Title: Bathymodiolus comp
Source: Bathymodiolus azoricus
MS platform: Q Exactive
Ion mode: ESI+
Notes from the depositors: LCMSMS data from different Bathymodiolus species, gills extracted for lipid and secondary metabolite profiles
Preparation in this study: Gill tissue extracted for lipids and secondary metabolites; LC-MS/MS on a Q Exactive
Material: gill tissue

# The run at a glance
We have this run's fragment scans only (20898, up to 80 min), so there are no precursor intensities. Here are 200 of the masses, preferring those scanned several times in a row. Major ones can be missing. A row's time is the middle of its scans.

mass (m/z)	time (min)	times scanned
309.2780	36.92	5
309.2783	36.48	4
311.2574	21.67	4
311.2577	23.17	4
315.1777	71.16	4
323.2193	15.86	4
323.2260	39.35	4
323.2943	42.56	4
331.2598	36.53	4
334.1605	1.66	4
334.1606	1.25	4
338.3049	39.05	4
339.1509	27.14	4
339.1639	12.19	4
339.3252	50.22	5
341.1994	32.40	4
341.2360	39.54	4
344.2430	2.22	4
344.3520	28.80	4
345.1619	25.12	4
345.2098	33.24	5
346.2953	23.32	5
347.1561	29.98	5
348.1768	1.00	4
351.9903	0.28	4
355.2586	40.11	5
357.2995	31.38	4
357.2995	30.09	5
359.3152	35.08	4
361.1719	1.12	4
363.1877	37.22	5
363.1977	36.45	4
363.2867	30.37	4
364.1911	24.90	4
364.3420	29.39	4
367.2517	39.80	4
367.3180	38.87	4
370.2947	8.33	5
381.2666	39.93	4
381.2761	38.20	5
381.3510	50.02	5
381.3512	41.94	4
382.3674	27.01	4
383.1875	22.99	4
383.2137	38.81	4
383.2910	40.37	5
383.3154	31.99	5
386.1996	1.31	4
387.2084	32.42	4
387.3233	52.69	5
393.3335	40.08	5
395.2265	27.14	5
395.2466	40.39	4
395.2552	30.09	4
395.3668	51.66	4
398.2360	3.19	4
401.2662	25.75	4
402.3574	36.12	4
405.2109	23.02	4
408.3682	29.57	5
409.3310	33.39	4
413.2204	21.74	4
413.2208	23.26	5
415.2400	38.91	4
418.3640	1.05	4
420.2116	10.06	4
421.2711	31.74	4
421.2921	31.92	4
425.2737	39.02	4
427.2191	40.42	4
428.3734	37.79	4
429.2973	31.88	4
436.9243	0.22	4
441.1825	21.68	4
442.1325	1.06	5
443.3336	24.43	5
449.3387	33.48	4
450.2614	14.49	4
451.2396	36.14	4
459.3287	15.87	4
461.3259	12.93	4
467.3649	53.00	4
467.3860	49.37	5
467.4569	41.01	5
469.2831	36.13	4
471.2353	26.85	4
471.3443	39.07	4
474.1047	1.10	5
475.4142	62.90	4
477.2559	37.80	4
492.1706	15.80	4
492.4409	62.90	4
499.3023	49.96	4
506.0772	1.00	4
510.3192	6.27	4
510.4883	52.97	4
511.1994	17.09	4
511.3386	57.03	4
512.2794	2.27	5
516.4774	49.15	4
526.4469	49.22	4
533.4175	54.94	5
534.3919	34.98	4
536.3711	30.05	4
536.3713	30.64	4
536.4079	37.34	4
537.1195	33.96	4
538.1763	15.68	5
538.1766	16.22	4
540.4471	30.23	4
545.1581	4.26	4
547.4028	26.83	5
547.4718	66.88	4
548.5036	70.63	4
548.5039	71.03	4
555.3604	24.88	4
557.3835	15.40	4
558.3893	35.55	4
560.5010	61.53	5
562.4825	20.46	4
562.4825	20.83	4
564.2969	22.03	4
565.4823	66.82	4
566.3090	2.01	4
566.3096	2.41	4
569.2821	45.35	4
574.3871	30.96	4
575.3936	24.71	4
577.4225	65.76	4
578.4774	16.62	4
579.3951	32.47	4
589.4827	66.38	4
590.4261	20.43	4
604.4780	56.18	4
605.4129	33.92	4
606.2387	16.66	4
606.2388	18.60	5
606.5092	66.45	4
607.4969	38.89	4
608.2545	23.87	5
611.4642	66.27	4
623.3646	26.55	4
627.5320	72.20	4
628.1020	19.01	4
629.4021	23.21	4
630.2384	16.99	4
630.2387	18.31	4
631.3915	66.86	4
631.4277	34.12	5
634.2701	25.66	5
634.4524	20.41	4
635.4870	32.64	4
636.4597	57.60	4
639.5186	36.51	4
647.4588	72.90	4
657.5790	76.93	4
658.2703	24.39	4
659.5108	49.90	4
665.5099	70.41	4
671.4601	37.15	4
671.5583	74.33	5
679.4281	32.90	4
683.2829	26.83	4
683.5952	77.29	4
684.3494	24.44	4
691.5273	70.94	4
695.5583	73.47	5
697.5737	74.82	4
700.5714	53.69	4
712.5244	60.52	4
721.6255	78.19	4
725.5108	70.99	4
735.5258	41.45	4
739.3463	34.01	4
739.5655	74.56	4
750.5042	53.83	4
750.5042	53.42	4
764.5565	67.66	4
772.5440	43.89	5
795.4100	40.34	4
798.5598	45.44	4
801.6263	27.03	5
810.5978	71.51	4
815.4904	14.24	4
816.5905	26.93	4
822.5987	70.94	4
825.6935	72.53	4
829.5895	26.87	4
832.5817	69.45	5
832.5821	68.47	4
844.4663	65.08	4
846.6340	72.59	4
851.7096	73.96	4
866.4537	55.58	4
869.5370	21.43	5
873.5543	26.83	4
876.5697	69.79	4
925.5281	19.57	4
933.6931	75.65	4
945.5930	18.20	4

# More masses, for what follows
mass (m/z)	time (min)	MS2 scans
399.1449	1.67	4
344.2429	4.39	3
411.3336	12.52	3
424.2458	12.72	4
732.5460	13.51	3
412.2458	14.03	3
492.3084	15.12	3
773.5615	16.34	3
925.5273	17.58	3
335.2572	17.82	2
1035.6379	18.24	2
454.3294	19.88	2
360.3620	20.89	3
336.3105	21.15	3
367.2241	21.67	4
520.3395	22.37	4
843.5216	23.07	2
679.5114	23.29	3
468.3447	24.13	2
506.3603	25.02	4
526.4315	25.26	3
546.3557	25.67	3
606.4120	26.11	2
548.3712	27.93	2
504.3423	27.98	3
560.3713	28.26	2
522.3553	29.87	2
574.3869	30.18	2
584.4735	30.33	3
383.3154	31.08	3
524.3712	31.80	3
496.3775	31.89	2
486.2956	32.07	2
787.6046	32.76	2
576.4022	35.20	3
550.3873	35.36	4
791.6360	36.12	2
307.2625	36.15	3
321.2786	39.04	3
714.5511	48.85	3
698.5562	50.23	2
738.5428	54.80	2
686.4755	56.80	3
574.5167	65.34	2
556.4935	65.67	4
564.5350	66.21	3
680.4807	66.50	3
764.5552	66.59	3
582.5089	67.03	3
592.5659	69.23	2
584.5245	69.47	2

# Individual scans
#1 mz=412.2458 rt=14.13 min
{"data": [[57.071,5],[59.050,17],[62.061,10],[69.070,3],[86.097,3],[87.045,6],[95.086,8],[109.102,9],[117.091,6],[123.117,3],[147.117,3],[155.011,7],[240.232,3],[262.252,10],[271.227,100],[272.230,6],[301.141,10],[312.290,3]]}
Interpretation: [M+H]+ of LPE 13:0, C18H38NO7P (rule-based lipid annotation).
Annotated peaks:
- 301.141 = C11H26O7P+
- 271.227 = C16H31O3+
- 155.011 = C3H8O5P+
- 117.091 = C6H13O2+
- 109.102 = C8H13+
- 95.086 = C7H11+
- 87.045 = C4H7O2+
- 62.061 = C2H8NO+
- 59.050 = C3H7O+
- 57.071 = C4H9+

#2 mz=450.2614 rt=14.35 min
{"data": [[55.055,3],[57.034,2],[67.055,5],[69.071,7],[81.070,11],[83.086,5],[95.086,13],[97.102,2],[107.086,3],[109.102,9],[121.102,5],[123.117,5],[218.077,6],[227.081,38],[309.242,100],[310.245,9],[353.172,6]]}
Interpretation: LPE 16:2, C21H40NO7P, [M+H]+; lysophosphatidylethanolamine by its class-specific fragments. Double-bond position and branching are not determined.
Annotated peaks:
- 309.242 = C19H33O3+
- 123.117 = C9H15+
- 121.102 = C9H13+
- 109.102 = C8H13+
- 95.086 = C7H11+
- 83.086 = C6H11+
- 81.070 = C6H9+
- 69.071 = C5H9+
- 67.055 = C5H7+

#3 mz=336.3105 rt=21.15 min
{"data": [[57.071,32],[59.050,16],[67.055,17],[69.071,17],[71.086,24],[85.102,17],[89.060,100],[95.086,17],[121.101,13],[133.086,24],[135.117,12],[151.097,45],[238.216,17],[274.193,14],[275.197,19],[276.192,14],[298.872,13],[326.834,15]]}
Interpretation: [M+NH4]+ of C18H38O4; probably Triethylene Glycol Monododecyl Ether, CCCCCCCCCCCCOCCOCCOCCO or a near isomer. Confidence 0.75. Likely class: Organooxygen compounds.
Annotated peaks:
- 238.216 = C15H28NO+
- 151.097 = C6H15O4+
- 135.117 = C10H15+
- 121.101 = C9H13+
- 95.086 = C7H11+
- 85.102 = C6H13+
- 71.086 = C5H11+
- 69.071 = C5H9+
- 67.055 = C5H7+
- 59.050 = C3H7O+
- 57.071 = C4H9+
Chance of each structure for C18H38O4 [M+NH4]+:
- Triethylene Glycol Monododecyl Ether, CCCCCCCCCCCCOCCOCCOCCO (0.43)
- not listed (0.57)

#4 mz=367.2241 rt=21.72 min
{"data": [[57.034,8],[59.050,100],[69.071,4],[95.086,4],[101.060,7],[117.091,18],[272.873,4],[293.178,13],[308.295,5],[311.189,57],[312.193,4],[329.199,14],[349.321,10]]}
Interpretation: Likely the lipid MG 16:1 (C19H36O4, [M+K]+). Another ion of the same compound would help confirm this. Confidence 0.80.
Annotated peaks:
- 117.091 = C6H13O2+
- 101.060 = C5H9O2+
- 95.086 = C7H11+
- 69.071 = C5H9+
- 59.050 = C3H7O+
- 57.034 = C3H5O+

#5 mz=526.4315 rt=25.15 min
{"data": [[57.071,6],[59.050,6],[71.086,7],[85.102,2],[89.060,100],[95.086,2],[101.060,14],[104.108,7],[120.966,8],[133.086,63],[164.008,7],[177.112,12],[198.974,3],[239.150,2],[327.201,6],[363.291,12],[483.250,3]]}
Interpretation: [M+NH4]+ of C27H56O8; a weak lead is CCCCCCCCCCCCCOCCOCCOCCOCCOCCOCCOCCO or something close to it. Confidence 0.67. Likely class: Organooxygen compounds.
Annotated peaks:
- 327.201 = C14H31O8+
- 101.060 = C5H9O2+
- 71.086 = C5H11+
- 59.050 = C3H7O+
- 57.071 = C4H9+

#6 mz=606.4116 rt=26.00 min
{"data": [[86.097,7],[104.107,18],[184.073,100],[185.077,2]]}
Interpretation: Likely the lipid PC 23:1 (C31H60NO8P, [M+H]+). Confidence 0.87.
Annotated peaks:
- 184.073 = C5H15NO4P+
- 104.107 = C5H14NO+
- 86.097 = C5H12N+

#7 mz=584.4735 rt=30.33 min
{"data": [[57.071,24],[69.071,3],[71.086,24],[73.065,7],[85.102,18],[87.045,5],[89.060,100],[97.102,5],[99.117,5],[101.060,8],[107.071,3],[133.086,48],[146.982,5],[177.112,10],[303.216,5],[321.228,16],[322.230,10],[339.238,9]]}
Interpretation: [M+NH4]+ of C30H62O9; a weak lead is CCCCCCCCCCCCCCOCCOCCOCCOCCOCCOCCOCCOCCO or something close to it. Confidence 0.58. Likely class: Organooxygen compounds.
Annotated peaks:
- 339.238 = C16H35O7+
- 321.228 = C16H33O6+
- 303.216 = C16H31O5+
- 177.112 = C8H17O4+
- 133.086 = C6H13O3+
- 101.060 = C5H9O2+
- 99.117 = C7H15+
- 97.102 = C7H13+
- 89.060 = C4H9O2+
- 87.045 = C4H7O2+
- 85.102 = C6H13+
- 73.065 = C4H9O+
- 71.086 = C5H11+
- 57.071 = C4H9+

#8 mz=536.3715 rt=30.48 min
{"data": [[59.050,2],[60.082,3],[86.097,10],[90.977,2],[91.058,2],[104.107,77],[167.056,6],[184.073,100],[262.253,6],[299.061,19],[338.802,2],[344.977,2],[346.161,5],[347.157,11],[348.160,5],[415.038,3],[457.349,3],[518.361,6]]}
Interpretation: Fragments are those of a lysophosphatidylcholine. Mass fits LPC 19:1, C27H54NO7P, as [M+H]+.
Annotated peaks:
- 518.361 = C27H53NO6P+ (H2O lost)
- 262.253 = C18H32N+
- 184.073 = C5H15NO4P+
- 104.107 = C5H14NO+
- 86.097 = C5H12N+

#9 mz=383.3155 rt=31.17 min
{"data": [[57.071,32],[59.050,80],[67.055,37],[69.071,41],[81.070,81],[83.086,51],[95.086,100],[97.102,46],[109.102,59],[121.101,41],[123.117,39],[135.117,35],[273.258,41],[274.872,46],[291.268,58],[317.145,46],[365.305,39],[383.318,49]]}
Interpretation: A weak lead: MG 20:2, C23H42O4, [M+H]+. Confidence 0.64.
Annotated peaks:
- 383.318 = C23H43O4+ precursor
- 365.305 = C23H41O3+ (H2O lost)
- 291.268 = C20H35O+ (C3H8O3 lost)
- 273.258 = C20H33+
- 135.117 = C10H15+
- 123.117 = C9H15+
- 121.101 = C9H13+
- 109.102 = C8H13+
- 97.102 = C7H13+
- 95.086 = C7H11+
- 83.086 = C6H11+
- 81.070 = C6H9+
- 69.071 = C5H9+
- 67.055 = C5H7+
- 59.050 = C3H7O+
- 57.071 = C4H9+

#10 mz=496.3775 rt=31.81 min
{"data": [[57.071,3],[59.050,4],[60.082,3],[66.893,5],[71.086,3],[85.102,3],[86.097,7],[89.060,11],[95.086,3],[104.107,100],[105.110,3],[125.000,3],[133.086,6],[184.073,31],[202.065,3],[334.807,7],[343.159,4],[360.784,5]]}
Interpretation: Likely the lipid LPC O-17:0 (C25H54NO6P, [M+H]+). Confidence 0.77.
Annotated peaks:
- 184.073 = C5H15NO4P+
- 104.107 = C5H14NO+
- 86.097 = C5H12N+
- 59.050 = C3H7O+

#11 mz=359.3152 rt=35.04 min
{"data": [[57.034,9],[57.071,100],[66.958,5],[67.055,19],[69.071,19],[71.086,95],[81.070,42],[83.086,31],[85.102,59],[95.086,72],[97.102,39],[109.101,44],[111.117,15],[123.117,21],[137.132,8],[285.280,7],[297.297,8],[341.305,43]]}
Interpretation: [M+H]+ of MG 18:0, C21H42O4; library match, given at the level the spectrum supports. The spectrum gives chain length, not branching or attachment site. (monoacylglycerol).
Annotated peaks:
- 341.305 = C21H41O3+ (H2O lost)
- 285.280 = C18H37O2+ (C3H6O2 lost)
- 137.132 = C10H17+
- 123.117 = C9H15+
- 111.117 = C8H15+
- 109.101 = C8H13+
- 97.102 = C7H13+
- 95.086 = C7H11+
- 85.102 = C6H13+
- 83.086 = C6H11+
- 81.070 = C6H9+
- 71.086 = C5H11+
- 69.071 = C5H9+
- 67.055 = C5H7+
- 57.071 = C4H9+
- 57.034 = C3H5O+

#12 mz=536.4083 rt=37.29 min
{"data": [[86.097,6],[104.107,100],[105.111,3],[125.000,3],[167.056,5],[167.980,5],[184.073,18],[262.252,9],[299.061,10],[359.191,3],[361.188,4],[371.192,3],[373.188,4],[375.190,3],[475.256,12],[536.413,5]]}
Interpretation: Lipid LPC O-20:1 (C28H58NO6P, [M+H]+); chains and positions are not fixed. Confidence 0.91.
Annotated peaks:
- 536.413 = C28H59NO6P+ precursor
- 184.073 = C5H15NO4P+
- 104.107 = C5H14NO+
- 86.097 = C5H12N+

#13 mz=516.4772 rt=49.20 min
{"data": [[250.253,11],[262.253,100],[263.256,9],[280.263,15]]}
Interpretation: A weak lead: Cer 34:3;O2, C34H63NO3, [M+H-H2O]+. Confidence 0.58.
Annotated peaks:
- 280.263 = C18H34NO+
- 262.253 = C18H32N+
- 250.253 = C17H32N+

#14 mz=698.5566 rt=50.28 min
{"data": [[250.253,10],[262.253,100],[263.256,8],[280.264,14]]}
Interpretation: A weak lead: HexCer 34:2;O2, C40H75NO8, [M+H]+. Confidence 0.57.
Annotated peaks:
- 280.264 = C18H34NO+
- 262.253 = C18H32N+
- 250.253 = C17H32N+

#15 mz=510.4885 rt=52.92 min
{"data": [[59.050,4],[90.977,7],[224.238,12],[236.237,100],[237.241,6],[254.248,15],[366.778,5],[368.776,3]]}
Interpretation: Likely the lipid Cer 32:1;O2 (C32H63NO3, [M+H]+). Confidence 0.72.
Annotated peaks:
- 254.248 = C16H32NO+
- 236.237 = C16H30N+
- 224.238 = C15H30N+
- 59.050 = C3H7O+

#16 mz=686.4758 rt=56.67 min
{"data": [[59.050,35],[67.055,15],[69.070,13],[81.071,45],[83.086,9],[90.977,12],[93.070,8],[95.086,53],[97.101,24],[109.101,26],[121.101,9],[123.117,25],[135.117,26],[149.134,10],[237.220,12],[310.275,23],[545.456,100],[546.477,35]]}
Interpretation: Fragments are those of a phosphatidylethanolamine. Mass fits PE 32:3, C37H68NO8P, as [M+H]+.
Annotated peaks:
- 545.456 = C35H61O4+
- 310.275 = C19H36NO2+
- 149.134 = C11H17+
- 135.117 = C10H15+
- 123.117 = C9H15+
- 121.101 = C9H13+
- 109.101 = C8H13+
- 97.101 = C7H13+
- 95.086 = C7H11+
- 93.070 = C7H9+
- 83.086 = C6H11+
- 81.071 = C6H9+
- 69.070 = C5H9+
- 67.055 = C5H7+
- 59.050 = C3H7O+

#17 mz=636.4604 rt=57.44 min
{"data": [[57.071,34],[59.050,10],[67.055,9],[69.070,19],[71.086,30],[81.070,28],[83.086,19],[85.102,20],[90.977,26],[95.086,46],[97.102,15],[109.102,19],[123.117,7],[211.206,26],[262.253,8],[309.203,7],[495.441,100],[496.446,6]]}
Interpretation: phosphatidylethanolamine; PE 28:0; C33H66NO8P; [M+H]+. Only the total of carbons and double bonds is known.
Annotated peaks:
- 495.441 = C31H59O4+
- 262.253 = C18H32N+
- 211.206 = C14H27O+
- 123.117 = C9H15+
- 109.102 = C8H13+
- 97.102 = C7H13+
- 95.086 = C7H11+
- 85.102 = C6H13+
- 83.086 = C6H11+
- 81.070 = C6H9+
- 71.086 = C5H11+
- 69.070 = C5H9+
- 67.055 = C5H7+
- 59.050 = C3H7O+
- 57.071 = C4H9+

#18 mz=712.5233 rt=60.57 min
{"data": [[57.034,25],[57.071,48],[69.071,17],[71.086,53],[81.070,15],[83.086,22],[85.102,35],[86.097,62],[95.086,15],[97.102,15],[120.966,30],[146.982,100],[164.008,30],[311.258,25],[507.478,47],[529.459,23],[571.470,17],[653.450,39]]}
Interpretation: Likely the lipid PC O-30:1 (C38H76NO7P, [M+Na]+). Confidence 0.86.
Annotated peaks:
- 529.459 = C33H62NaO3+
- 311.258 = C19H35O3+
- 164.008 = C2H8NNaO4P+
- 146.982 = C2H5NaO4P+
- 97.102 = C7H13+
- 95.086 = C7H11+
- 86.097 = C5H12N+
- 85.102 = C6H13+
- 83.086 = C6H11+
- 81.070 = C6H9+
- 71.086 = C5H11+
- 69.071 = C5H9+
- 57.071 = C4H9+
- 57.034 = C3H5O+

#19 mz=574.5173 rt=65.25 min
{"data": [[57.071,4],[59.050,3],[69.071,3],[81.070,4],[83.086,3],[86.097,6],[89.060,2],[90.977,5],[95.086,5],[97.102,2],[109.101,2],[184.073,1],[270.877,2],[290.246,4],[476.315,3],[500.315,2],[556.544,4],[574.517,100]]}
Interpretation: Likely the lipid Cer 35:1;O2 (C35H69NO3, [M+Na]+). Another ion of the same compound would help confirm this. Confidence 0.81.
Annotated peaks:
- 574.517 = C35H69NNaO3+ precursor
- 290.246 = C17H33NNaO+
- 109.101 = C8H13+
- 97.102 = C7H13+
- 95.086 = C7H11+
- 86.097 = C5H12N+
- 83.086 = C6H11+
- 81.070 = C6H9+
- 69.071 = C5H9+
- 59.050 = C3H7O+
- 57.071 = C4H9+

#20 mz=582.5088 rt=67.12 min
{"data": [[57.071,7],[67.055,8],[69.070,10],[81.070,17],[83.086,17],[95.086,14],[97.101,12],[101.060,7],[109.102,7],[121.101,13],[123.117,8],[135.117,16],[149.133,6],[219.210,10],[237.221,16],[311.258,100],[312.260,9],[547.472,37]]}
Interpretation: DG 16:1_16:1, C35H64O5, [M+NH4]+; diacylglycerol by its class-specific fragments.
Annotated peaks:
- 547.472 = C35H63O4+ (H2O + NH3 lost)
- 311.258 = C19H35O3+
- 237.221 = C16H29O+
- 149.133 = C11H17+
- 135.117 = C10H15+
- 123.117 = C9H15+
- 121.101 = C9H13+
- 109.102 = C8H13+
- 101.060 = C5H9O2+
- 97.101 = C7H13+
- 95.086 = C7H11+
- 83.086 = C6H11+
- 81.070 = C6H9+
- 69.070 = C5H9+
- 67.055 = C5H7+
- 57.071 = C4H9+

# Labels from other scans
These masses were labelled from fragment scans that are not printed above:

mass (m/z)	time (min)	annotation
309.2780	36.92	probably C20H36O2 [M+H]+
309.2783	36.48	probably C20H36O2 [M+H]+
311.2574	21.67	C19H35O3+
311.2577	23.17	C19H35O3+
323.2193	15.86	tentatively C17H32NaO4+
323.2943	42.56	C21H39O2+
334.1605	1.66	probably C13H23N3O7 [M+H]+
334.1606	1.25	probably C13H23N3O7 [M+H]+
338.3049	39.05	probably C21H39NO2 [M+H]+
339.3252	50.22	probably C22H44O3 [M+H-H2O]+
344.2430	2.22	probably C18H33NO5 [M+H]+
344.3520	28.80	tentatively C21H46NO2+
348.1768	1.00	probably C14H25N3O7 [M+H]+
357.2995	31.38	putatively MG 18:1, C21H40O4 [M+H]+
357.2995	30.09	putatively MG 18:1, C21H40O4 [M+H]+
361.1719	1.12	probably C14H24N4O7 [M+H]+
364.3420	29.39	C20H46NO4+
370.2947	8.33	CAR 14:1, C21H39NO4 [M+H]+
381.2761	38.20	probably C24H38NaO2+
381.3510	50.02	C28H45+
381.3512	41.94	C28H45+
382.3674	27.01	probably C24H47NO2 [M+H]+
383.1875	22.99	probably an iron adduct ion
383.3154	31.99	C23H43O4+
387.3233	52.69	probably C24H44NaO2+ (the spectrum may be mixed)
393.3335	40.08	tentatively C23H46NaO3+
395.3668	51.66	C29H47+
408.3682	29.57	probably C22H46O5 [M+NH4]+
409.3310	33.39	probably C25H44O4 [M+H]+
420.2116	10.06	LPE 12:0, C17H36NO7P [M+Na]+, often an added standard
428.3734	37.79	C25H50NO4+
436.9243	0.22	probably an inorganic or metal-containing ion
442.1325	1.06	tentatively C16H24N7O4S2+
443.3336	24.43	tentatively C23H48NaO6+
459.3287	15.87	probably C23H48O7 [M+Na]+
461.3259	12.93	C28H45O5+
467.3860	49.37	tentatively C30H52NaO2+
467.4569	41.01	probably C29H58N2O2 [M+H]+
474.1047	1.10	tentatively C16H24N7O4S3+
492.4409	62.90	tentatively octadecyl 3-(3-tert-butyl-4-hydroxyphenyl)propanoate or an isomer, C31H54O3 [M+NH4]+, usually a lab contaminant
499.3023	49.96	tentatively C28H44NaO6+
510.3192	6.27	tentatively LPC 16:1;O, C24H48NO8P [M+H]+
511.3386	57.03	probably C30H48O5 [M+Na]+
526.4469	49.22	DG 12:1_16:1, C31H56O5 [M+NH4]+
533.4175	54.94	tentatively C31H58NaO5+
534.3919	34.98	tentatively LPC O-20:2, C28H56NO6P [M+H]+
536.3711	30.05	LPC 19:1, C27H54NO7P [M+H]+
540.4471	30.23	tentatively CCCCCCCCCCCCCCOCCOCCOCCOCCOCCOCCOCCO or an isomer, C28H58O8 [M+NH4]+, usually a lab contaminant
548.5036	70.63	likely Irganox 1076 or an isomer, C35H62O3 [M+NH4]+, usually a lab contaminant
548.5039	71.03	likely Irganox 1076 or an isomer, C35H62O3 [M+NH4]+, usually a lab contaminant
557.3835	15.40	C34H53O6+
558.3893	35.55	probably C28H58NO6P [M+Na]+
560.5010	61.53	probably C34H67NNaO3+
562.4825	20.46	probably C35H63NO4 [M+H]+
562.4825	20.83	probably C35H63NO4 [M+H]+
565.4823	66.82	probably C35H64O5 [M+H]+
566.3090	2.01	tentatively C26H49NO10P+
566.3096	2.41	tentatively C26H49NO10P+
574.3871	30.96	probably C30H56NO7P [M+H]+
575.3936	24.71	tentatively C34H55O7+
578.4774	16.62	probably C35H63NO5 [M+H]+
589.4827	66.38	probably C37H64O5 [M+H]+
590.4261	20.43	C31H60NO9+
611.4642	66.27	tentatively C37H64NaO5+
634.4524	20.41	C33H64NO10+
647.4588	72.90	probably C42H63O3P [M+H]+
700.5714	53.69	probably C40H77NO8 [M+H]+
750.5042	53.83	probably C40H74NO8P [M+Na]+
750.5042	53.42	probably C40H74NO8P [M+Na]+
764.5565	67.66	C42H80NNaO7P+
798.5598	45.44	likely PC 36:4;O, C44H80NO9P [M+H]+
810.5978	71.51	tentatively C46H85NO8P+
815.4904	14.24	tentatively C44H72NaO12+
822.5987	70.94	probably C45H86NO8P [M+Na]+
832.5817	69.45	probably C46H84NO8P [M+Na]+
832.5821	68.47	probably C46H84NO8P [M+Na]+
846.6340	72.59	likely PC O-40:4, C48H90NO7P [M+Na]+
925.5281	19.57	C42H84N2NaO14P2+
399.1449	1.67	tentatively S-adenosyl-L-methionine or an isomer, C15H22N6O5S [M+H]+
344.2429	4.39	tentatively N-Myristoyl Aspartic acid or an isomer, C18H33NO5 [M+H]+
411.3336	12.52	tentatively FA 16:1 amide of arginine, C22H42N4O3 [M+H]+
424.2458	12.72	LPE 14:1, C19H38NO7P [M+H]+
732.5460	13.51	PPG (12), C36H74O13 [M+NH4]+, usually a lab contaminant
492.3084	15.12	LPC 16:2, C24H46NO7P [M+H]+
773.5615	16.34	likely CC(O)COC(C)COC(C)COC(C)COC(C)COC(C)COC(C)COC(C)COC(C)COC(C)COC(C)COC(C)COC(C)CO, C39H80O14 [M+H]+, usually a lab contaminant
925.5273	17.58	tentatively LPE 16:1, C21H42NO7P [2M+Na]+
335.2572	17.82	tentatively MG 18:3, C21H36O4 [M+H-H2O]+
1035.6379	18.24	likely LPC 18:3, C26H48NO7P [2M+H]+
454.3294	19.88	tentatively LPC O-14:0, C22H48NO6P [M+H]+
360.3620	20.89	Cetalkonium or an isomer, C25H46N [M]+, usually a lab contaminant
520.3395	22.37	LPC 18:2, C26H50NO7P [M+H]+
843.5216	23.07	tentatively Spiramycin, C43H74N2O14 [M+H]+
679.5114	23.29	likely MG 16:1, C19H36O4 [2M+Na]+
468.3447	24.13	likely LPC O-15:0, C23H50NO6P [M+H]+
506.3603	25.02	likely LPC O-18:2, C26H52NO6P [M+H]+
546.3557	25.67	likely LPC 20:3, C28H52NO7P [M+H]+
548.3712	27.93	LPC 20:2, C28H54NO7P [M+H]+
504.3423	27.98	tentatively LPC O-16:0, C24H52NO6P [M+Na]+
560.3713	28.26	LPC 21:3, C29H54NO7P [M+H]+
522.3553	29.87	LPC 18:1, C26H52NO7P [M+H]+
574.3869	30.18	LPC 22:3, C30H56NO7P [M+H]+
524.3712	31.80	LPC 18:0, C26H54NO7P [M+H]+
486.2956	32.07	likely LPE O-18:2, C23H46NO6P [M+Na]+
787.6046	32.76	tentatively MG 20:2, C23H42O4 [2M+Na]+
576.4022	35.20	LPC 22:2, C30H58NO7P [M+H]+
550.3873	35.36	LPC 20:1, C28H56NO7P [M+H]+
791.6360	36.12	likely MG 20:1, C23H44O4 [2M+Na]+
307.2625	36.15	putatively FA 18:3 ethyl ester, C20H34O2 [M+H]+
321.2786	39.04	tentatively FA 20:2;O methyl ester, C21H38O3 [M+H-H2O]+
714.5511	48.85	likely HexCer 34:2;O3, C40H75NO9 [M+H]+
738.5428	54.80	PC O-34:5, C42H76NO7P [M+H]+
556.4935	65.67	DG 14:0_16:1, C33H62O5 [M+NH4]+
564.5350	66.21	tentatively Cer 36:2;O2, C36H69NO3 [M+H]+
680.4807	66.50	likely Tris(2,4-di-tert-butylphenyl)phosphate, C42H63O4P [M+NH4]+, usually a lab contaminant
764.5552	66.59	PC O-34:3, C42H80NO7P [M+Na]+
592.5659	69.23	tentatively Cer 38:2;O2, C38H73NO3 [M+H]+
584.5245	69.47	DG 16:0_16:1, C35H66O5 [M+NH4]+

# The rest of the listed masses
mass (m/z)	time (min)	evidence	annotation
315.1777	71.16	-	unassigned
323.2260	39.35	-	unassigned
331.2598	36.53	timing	probably [M+Na]+ of the molecule that gives 309.2783 (C20H36O2)
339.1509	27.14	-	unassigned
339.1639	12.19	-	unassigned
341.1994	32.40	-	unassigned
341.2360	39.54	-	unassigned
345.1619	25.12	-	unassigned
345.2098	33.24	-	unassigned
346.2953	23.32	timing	probably [M+NH4]+ of the molecule that gives 679.5114 (likely MG 16:1)
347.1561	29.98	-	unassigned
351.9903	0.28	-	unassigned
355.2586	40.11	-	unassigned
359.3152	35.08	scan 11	putatively MG 18:0, C21H42O4 [M+H]+
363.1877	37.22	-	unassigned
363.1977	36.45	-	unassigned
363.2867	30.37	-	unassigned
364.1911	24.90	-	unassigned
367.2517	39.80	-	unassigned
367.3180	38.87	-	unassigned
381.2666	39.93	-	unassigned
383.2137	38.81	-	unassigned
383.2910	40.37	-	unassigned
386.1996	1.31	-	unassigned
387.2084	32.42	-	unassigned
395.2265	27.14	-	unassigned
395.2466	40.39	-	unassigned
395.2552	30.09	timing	probably [M+K]+ of the molecule that gives 357.2995 (putatively MG 18:1)
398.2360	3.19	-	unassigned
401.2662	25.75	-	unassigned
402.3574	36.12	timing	probably [M+NH4]+ of the molecule that gives 791.6360 (likely MG 20:1)
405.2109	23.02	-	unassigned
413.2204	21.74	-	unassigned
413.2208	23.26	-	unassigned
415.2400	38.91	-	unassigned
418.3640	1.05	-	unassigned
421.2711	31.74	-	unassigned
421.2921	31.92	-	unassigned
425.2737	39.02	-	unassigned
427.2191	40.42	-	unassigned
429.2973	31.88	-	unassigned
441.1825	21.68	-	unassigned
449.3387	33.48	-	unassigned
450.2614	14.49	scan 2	LPE 16:2, C21H40NO7P [M+H]+
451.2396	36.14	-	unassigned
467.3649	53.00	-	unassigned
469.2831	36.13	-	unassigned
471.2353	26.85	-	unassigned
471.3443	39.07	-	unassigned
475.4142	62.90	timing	probably [M+H]+ of the molecule that gives 492.4409 (C31H54O3), usually a lab contaminant
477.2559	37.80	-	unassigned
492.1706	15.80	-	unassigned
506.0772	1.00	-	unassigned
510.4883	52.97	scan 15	likely Cer 32:1;O2, C32H63NO3 [M+H]+
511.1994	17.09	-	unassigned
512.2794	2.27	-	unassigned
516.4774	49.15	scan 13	tentatively Cer 34:3;O2, C34H63NO3 [M+H-H2O]+
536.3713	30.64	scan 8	LPC 19:1, C27H54NO7P [M+H]+
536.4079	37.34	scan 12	LPC O-20:1, C28H58NO6P [M+H]+
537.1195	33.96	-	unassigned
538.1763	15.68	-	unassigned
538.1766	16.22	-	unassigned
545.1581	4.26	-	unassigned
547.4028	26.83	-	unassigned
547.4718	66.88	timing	probably [M+H-H2O]+ of the molecule that gives 565.4823 (C35H64O5)
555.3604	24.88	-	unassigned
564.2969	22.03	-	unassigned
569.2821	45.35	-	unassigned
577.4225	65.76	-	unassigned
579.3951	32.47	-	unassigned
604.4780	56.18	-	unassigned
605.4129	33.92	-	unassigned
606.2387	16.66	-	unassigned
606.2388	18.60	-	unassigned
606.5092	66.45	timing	probably [M+NH4]+ of the molecule that gives 589.4827 (C37H64O5)
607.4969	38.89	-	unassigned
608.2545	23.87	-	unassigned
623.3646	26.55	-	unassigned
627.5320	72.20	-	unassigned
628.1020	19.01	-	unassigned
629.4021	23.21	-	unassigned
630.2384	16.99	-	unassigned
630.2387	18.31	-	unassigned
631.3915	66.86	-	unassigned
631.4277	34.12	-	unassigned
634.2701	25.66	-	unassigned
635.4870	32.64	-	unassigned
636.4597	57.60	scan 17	PE 28:0, C33H66NO8P [M+H]+
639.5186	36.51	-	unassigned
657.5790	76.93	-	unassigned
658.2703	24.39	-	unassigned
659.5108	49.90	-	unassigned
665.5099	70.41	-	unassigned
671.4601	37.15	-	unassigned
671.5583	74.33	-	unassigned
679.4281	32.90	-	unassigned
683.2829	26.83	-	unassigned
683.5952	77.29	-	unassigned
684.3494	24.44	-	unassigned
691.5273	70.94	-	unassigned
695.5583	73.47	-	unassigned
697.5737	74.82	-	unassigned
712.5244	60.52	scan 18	likely PC O-30:1, C38H76NO7P [M+Na]+
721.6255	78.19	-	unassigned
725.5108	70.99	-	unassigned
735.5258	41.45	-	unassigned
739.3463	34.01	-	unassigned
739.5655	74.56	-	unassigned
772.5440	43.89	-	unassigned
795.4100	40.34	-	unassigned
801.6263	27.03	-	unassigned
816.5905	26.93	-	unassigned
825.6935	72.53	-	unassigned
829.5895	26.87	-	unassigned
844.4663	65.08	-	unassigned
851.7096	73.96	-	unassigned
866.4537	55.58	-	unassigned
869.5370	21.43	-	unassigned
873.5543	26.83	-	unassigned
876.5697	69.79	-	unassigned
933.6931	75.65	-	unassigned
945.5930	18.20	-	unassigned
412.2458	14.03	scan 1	LPE 13:0, C18H38NO7P [M+H]+
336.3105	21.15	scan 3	likely Triethylene Glycol Monododecyl Ether or an isomer, C18H38O4 [M+NH4]+, usually a lab contaminant
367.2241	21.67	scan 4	likely MG 16:1, C19H36O4 [M+K]+
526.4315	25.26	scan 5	tentatively CCCCCCCCCCCCCOCCOCCOCCOCCOCCOCCOCCO or an isomer, C27H56O8 [M+NH4]+, usually a lab contaminant
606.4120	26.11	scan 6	likely PC 23:1, C31H60NO8P [M+H]+
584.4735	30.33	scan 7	tentatively CCCCCCCCCCCCCCOCCOCCOCCOCCOCCOCCOCCOCCO or an isomer, C30H62O9 [M+NH4]+, usually a lab contaminant
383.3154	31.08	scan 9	tentatively MG 20:2, C23H42O4 [M+H]+
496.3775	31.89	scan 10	likely LPC O-17:0, C25H54NO6P [M+H]+
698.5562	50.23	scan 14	tentatively HexCer 34:2;O2, C40H75NO8 [M+H]+
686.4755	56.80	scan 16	PE 32:3, C37H68NO8P [M+H]+
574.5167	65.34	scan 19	likely Cer 35:1;O2, C35H69NO3 [M+Na]+
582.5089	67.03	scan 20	DG 16:1_16:1, C35H64O5 [M+NH4]+

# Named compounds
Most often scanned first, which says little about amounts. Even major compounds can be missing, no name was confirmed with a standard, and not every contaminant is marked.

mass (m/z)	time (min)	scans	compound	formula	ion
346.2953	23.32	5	likely MG 16:1	C19H36O4	probably [M+NH4]+
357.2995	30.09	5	putatively MG 18:1	C21H40O4	[M+H]+
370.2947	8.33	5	CAR 14:1	C21H39NO4	[M+H]+
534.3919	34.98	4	tentatively LPC O-20:2	C28H56NO6P	[M+H]+
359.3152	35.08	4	putatively MG 18:0	C21H42O4	[M+H]+
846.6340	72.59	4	likely PC O-40:4	C48H90NO7P	[M+Na]+
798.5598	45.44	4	likely PC 36:4;O	C44H80NO9P	[M+H]+
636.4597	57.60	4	PE 28:0	C33H66NO8P	[M+H]+
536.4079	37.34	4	LPC O-20:1	C28H58NO6P	[M+H]+
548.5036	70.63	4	likely Irganox 1076 or an isomer, usually a lab contaminant	C35H62O3	[M+NH4]+
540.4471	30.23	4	tentatively CCCCCCCCCCCCCCOCCOCCOCCOCCOCCOCCOCCO or an isomer, usually a lab contaminant	C28H58O8	[M+NH4]+
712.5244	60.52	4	likely PC O-30:1	C38H76NO7P	[M+Na]+
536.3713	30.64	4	LPC 19:1	C27H54NO7P	[M+H]+
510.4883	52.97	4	likely Cer 32:1;O2	C32H63NO3	[M+H]+
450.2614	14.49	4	LPE 16:2	C21H40NO7P	[M+H]+
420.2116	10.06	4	LPE 12:0, often an added standard	C17H36NO7P	[M+Na]+
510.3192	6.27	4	tentatively LPC 16:1;O	C24H48NO8P	[M+H]+
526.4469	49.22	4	DG 12:1_16:1	C31H56O5	[M+NH4]+
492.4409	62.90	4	tentatively octadecyl 3-(3-tert-butyl-4-hydroxyphenyl)propanoate or an isomer, usually a lab contaminant	C31H54O3	[M+NH4]+
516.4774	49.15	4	tentatively Cer 34:3;O2	C34H63NO3	[M+H-H2O]+
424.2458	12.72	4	LPE 14:1	C19H38NO7P	[M+H]+
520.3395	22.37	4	LPC 18:2	C26H50NO7P	[M+H]+
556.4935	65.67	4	DG 14:0_16:1	C33H62O5	[M+NH4]+
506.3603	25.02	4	likely LPC O-18:2	C26H52NO6P	[M+H]+
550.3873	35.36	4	LPC 20:1	C28H56NO7P	[M+H]+
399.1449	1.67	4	tentatively S-adenosyl-L-methionine or an isomer	C15H22N6O5S	[M+H]+
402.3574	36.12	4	likely MG 20:1	C23H44O4	probably [M+NH4]+
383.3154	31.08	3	tentatively MG 20:2	C23H42O4	[M+H]+
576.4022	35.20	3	LPC 22:2	C30H58NO7P	[M+H]+
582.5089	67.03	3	DG 16:1_16:1	C35H64O5	[M+NH4]+
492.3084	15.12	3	LPC 16:2	C24H46NO7P	[M+H]+
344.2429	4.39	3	tentatively N-Myristoyl Aspartic acid or an isomer	C18H33NO5	[M+H]+
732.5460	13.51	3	PPG (12), usually a lab contaminant	C36H74O13	[M+NH4]+
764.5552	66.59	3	PC O-34:3	C42H80NO7P	[M+Na]+
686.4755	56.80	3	PE 32:3	C37H68NO8P	[M+H]+
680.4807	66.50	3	likely Tris(2,4-di-tert-butylphenyl)phosphate, usually a lab contaminant	C42H63O4P	[M+NH4]+
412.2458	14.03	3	LPE 13:0	C18H38NO7P	[M+H]+
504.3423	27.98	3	tentatively LPC O-16:0	C24H52NO6P	[M+Na]+
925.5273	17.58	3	tentatively LPE 16:1	C21H42NO7P	[2M+Na]+
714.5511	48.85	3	likely HexCer 34:2;O3	C40H75NO9	[M+H]+
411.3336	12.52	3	tentatively FA 16:1 amide of arginine	C22H42N4O3	[M+H]+
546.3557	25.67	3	likely LPC 20:3	C28H52NO7P	[M+H]+
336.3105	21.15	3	likely Triethylene Glycol Monododecyl Ether or an isomer, usually a lab contaminant	C18H38O4	[M+NH4]+
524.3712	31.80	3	LPC 18:0	C26H54NO7P	[M+H]+
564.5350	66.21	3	tentatively Cer 36:2;O2	C36H69NO3	[M+H]+
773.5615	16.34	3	likely CC(O)COC(C)COC(C)COC(C)COC(C)COC(C)COC(C)COC(C)COC(C)COC(C)COC(C)COC(C)COC(C)CO, usually a lab contaminant	C39H80O14	[M+H]+
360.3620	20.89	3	Cetalkonium or an isomer, usually a lab contaminant	C25H46N	[M]+
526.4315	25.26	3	tentatively CCCCCCCCCCCCCOCCOCCOCCOCCOCCOCCOCCO or an isomer, usually a lab contaminant	C27H56O8	[M+NH4]+
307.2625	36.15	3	putatively FA 18:3 ethyl ester	C20H34O2	[M+H]+
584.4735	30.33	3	tentatively CCCCCCCCCCCCCCOCCOCCOCCOCCOCCOCCOCCOCCO or an isomer, usually a lab contaminant	C30H62O9	[M+NH4]+
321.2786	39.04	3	tentatively FA 20:2;O methyl ester	C21H38O3	[M+H-H2O]+
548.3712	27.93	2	LPC 20:2	C28H54NO7P	[M+H]+
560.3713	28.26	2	LPC 21:3	C29H54NO7P	[M+H]+
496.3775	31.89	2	likely LPC O-17:0	C25H54NO6P	[M+H]+
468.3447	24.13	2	likely LPC O-15:0	C23H50NO6P	[M+H]+
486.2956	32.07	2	likely LPE O-18:2	C23H46NO6P	[M+Na]+
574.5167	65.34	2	likely Cer 35:1;O2	C35H69NO3	[M+Na]+
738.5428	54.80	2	PC O-34:5	C42H76NO7P	[M+H]+
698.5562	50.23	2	tentatively HexCer 34:2;O2	C40H75NO8	[M+H]+
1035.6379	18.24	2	likely LPC 18:3	C26H48NO7P	[2M+H]+
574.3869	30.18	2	LPC 22:3	C30H56NO7P	[M+H]+
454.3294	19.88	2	tentatively LPC O-14:0	C22H48NO6P	[M+H]+
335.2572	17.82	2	tentatively MG 18:3	C21H36O4	[M+H-H2O]+
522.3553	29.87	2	LPC 18:1	C26H52NO7P	[M+H]+
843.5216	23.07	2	tentatively Spiramycin	C43H74N2O14	[M+H]+
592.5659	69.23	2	tentatively Cer 38:2;O2	C38H73NO3	[M+H]+
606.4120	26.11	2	likely PC 23:1	C31H60NO8P	[M+H]+
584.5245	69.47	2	DG 16:0_16:1	C35H66O5	[M+NH4]+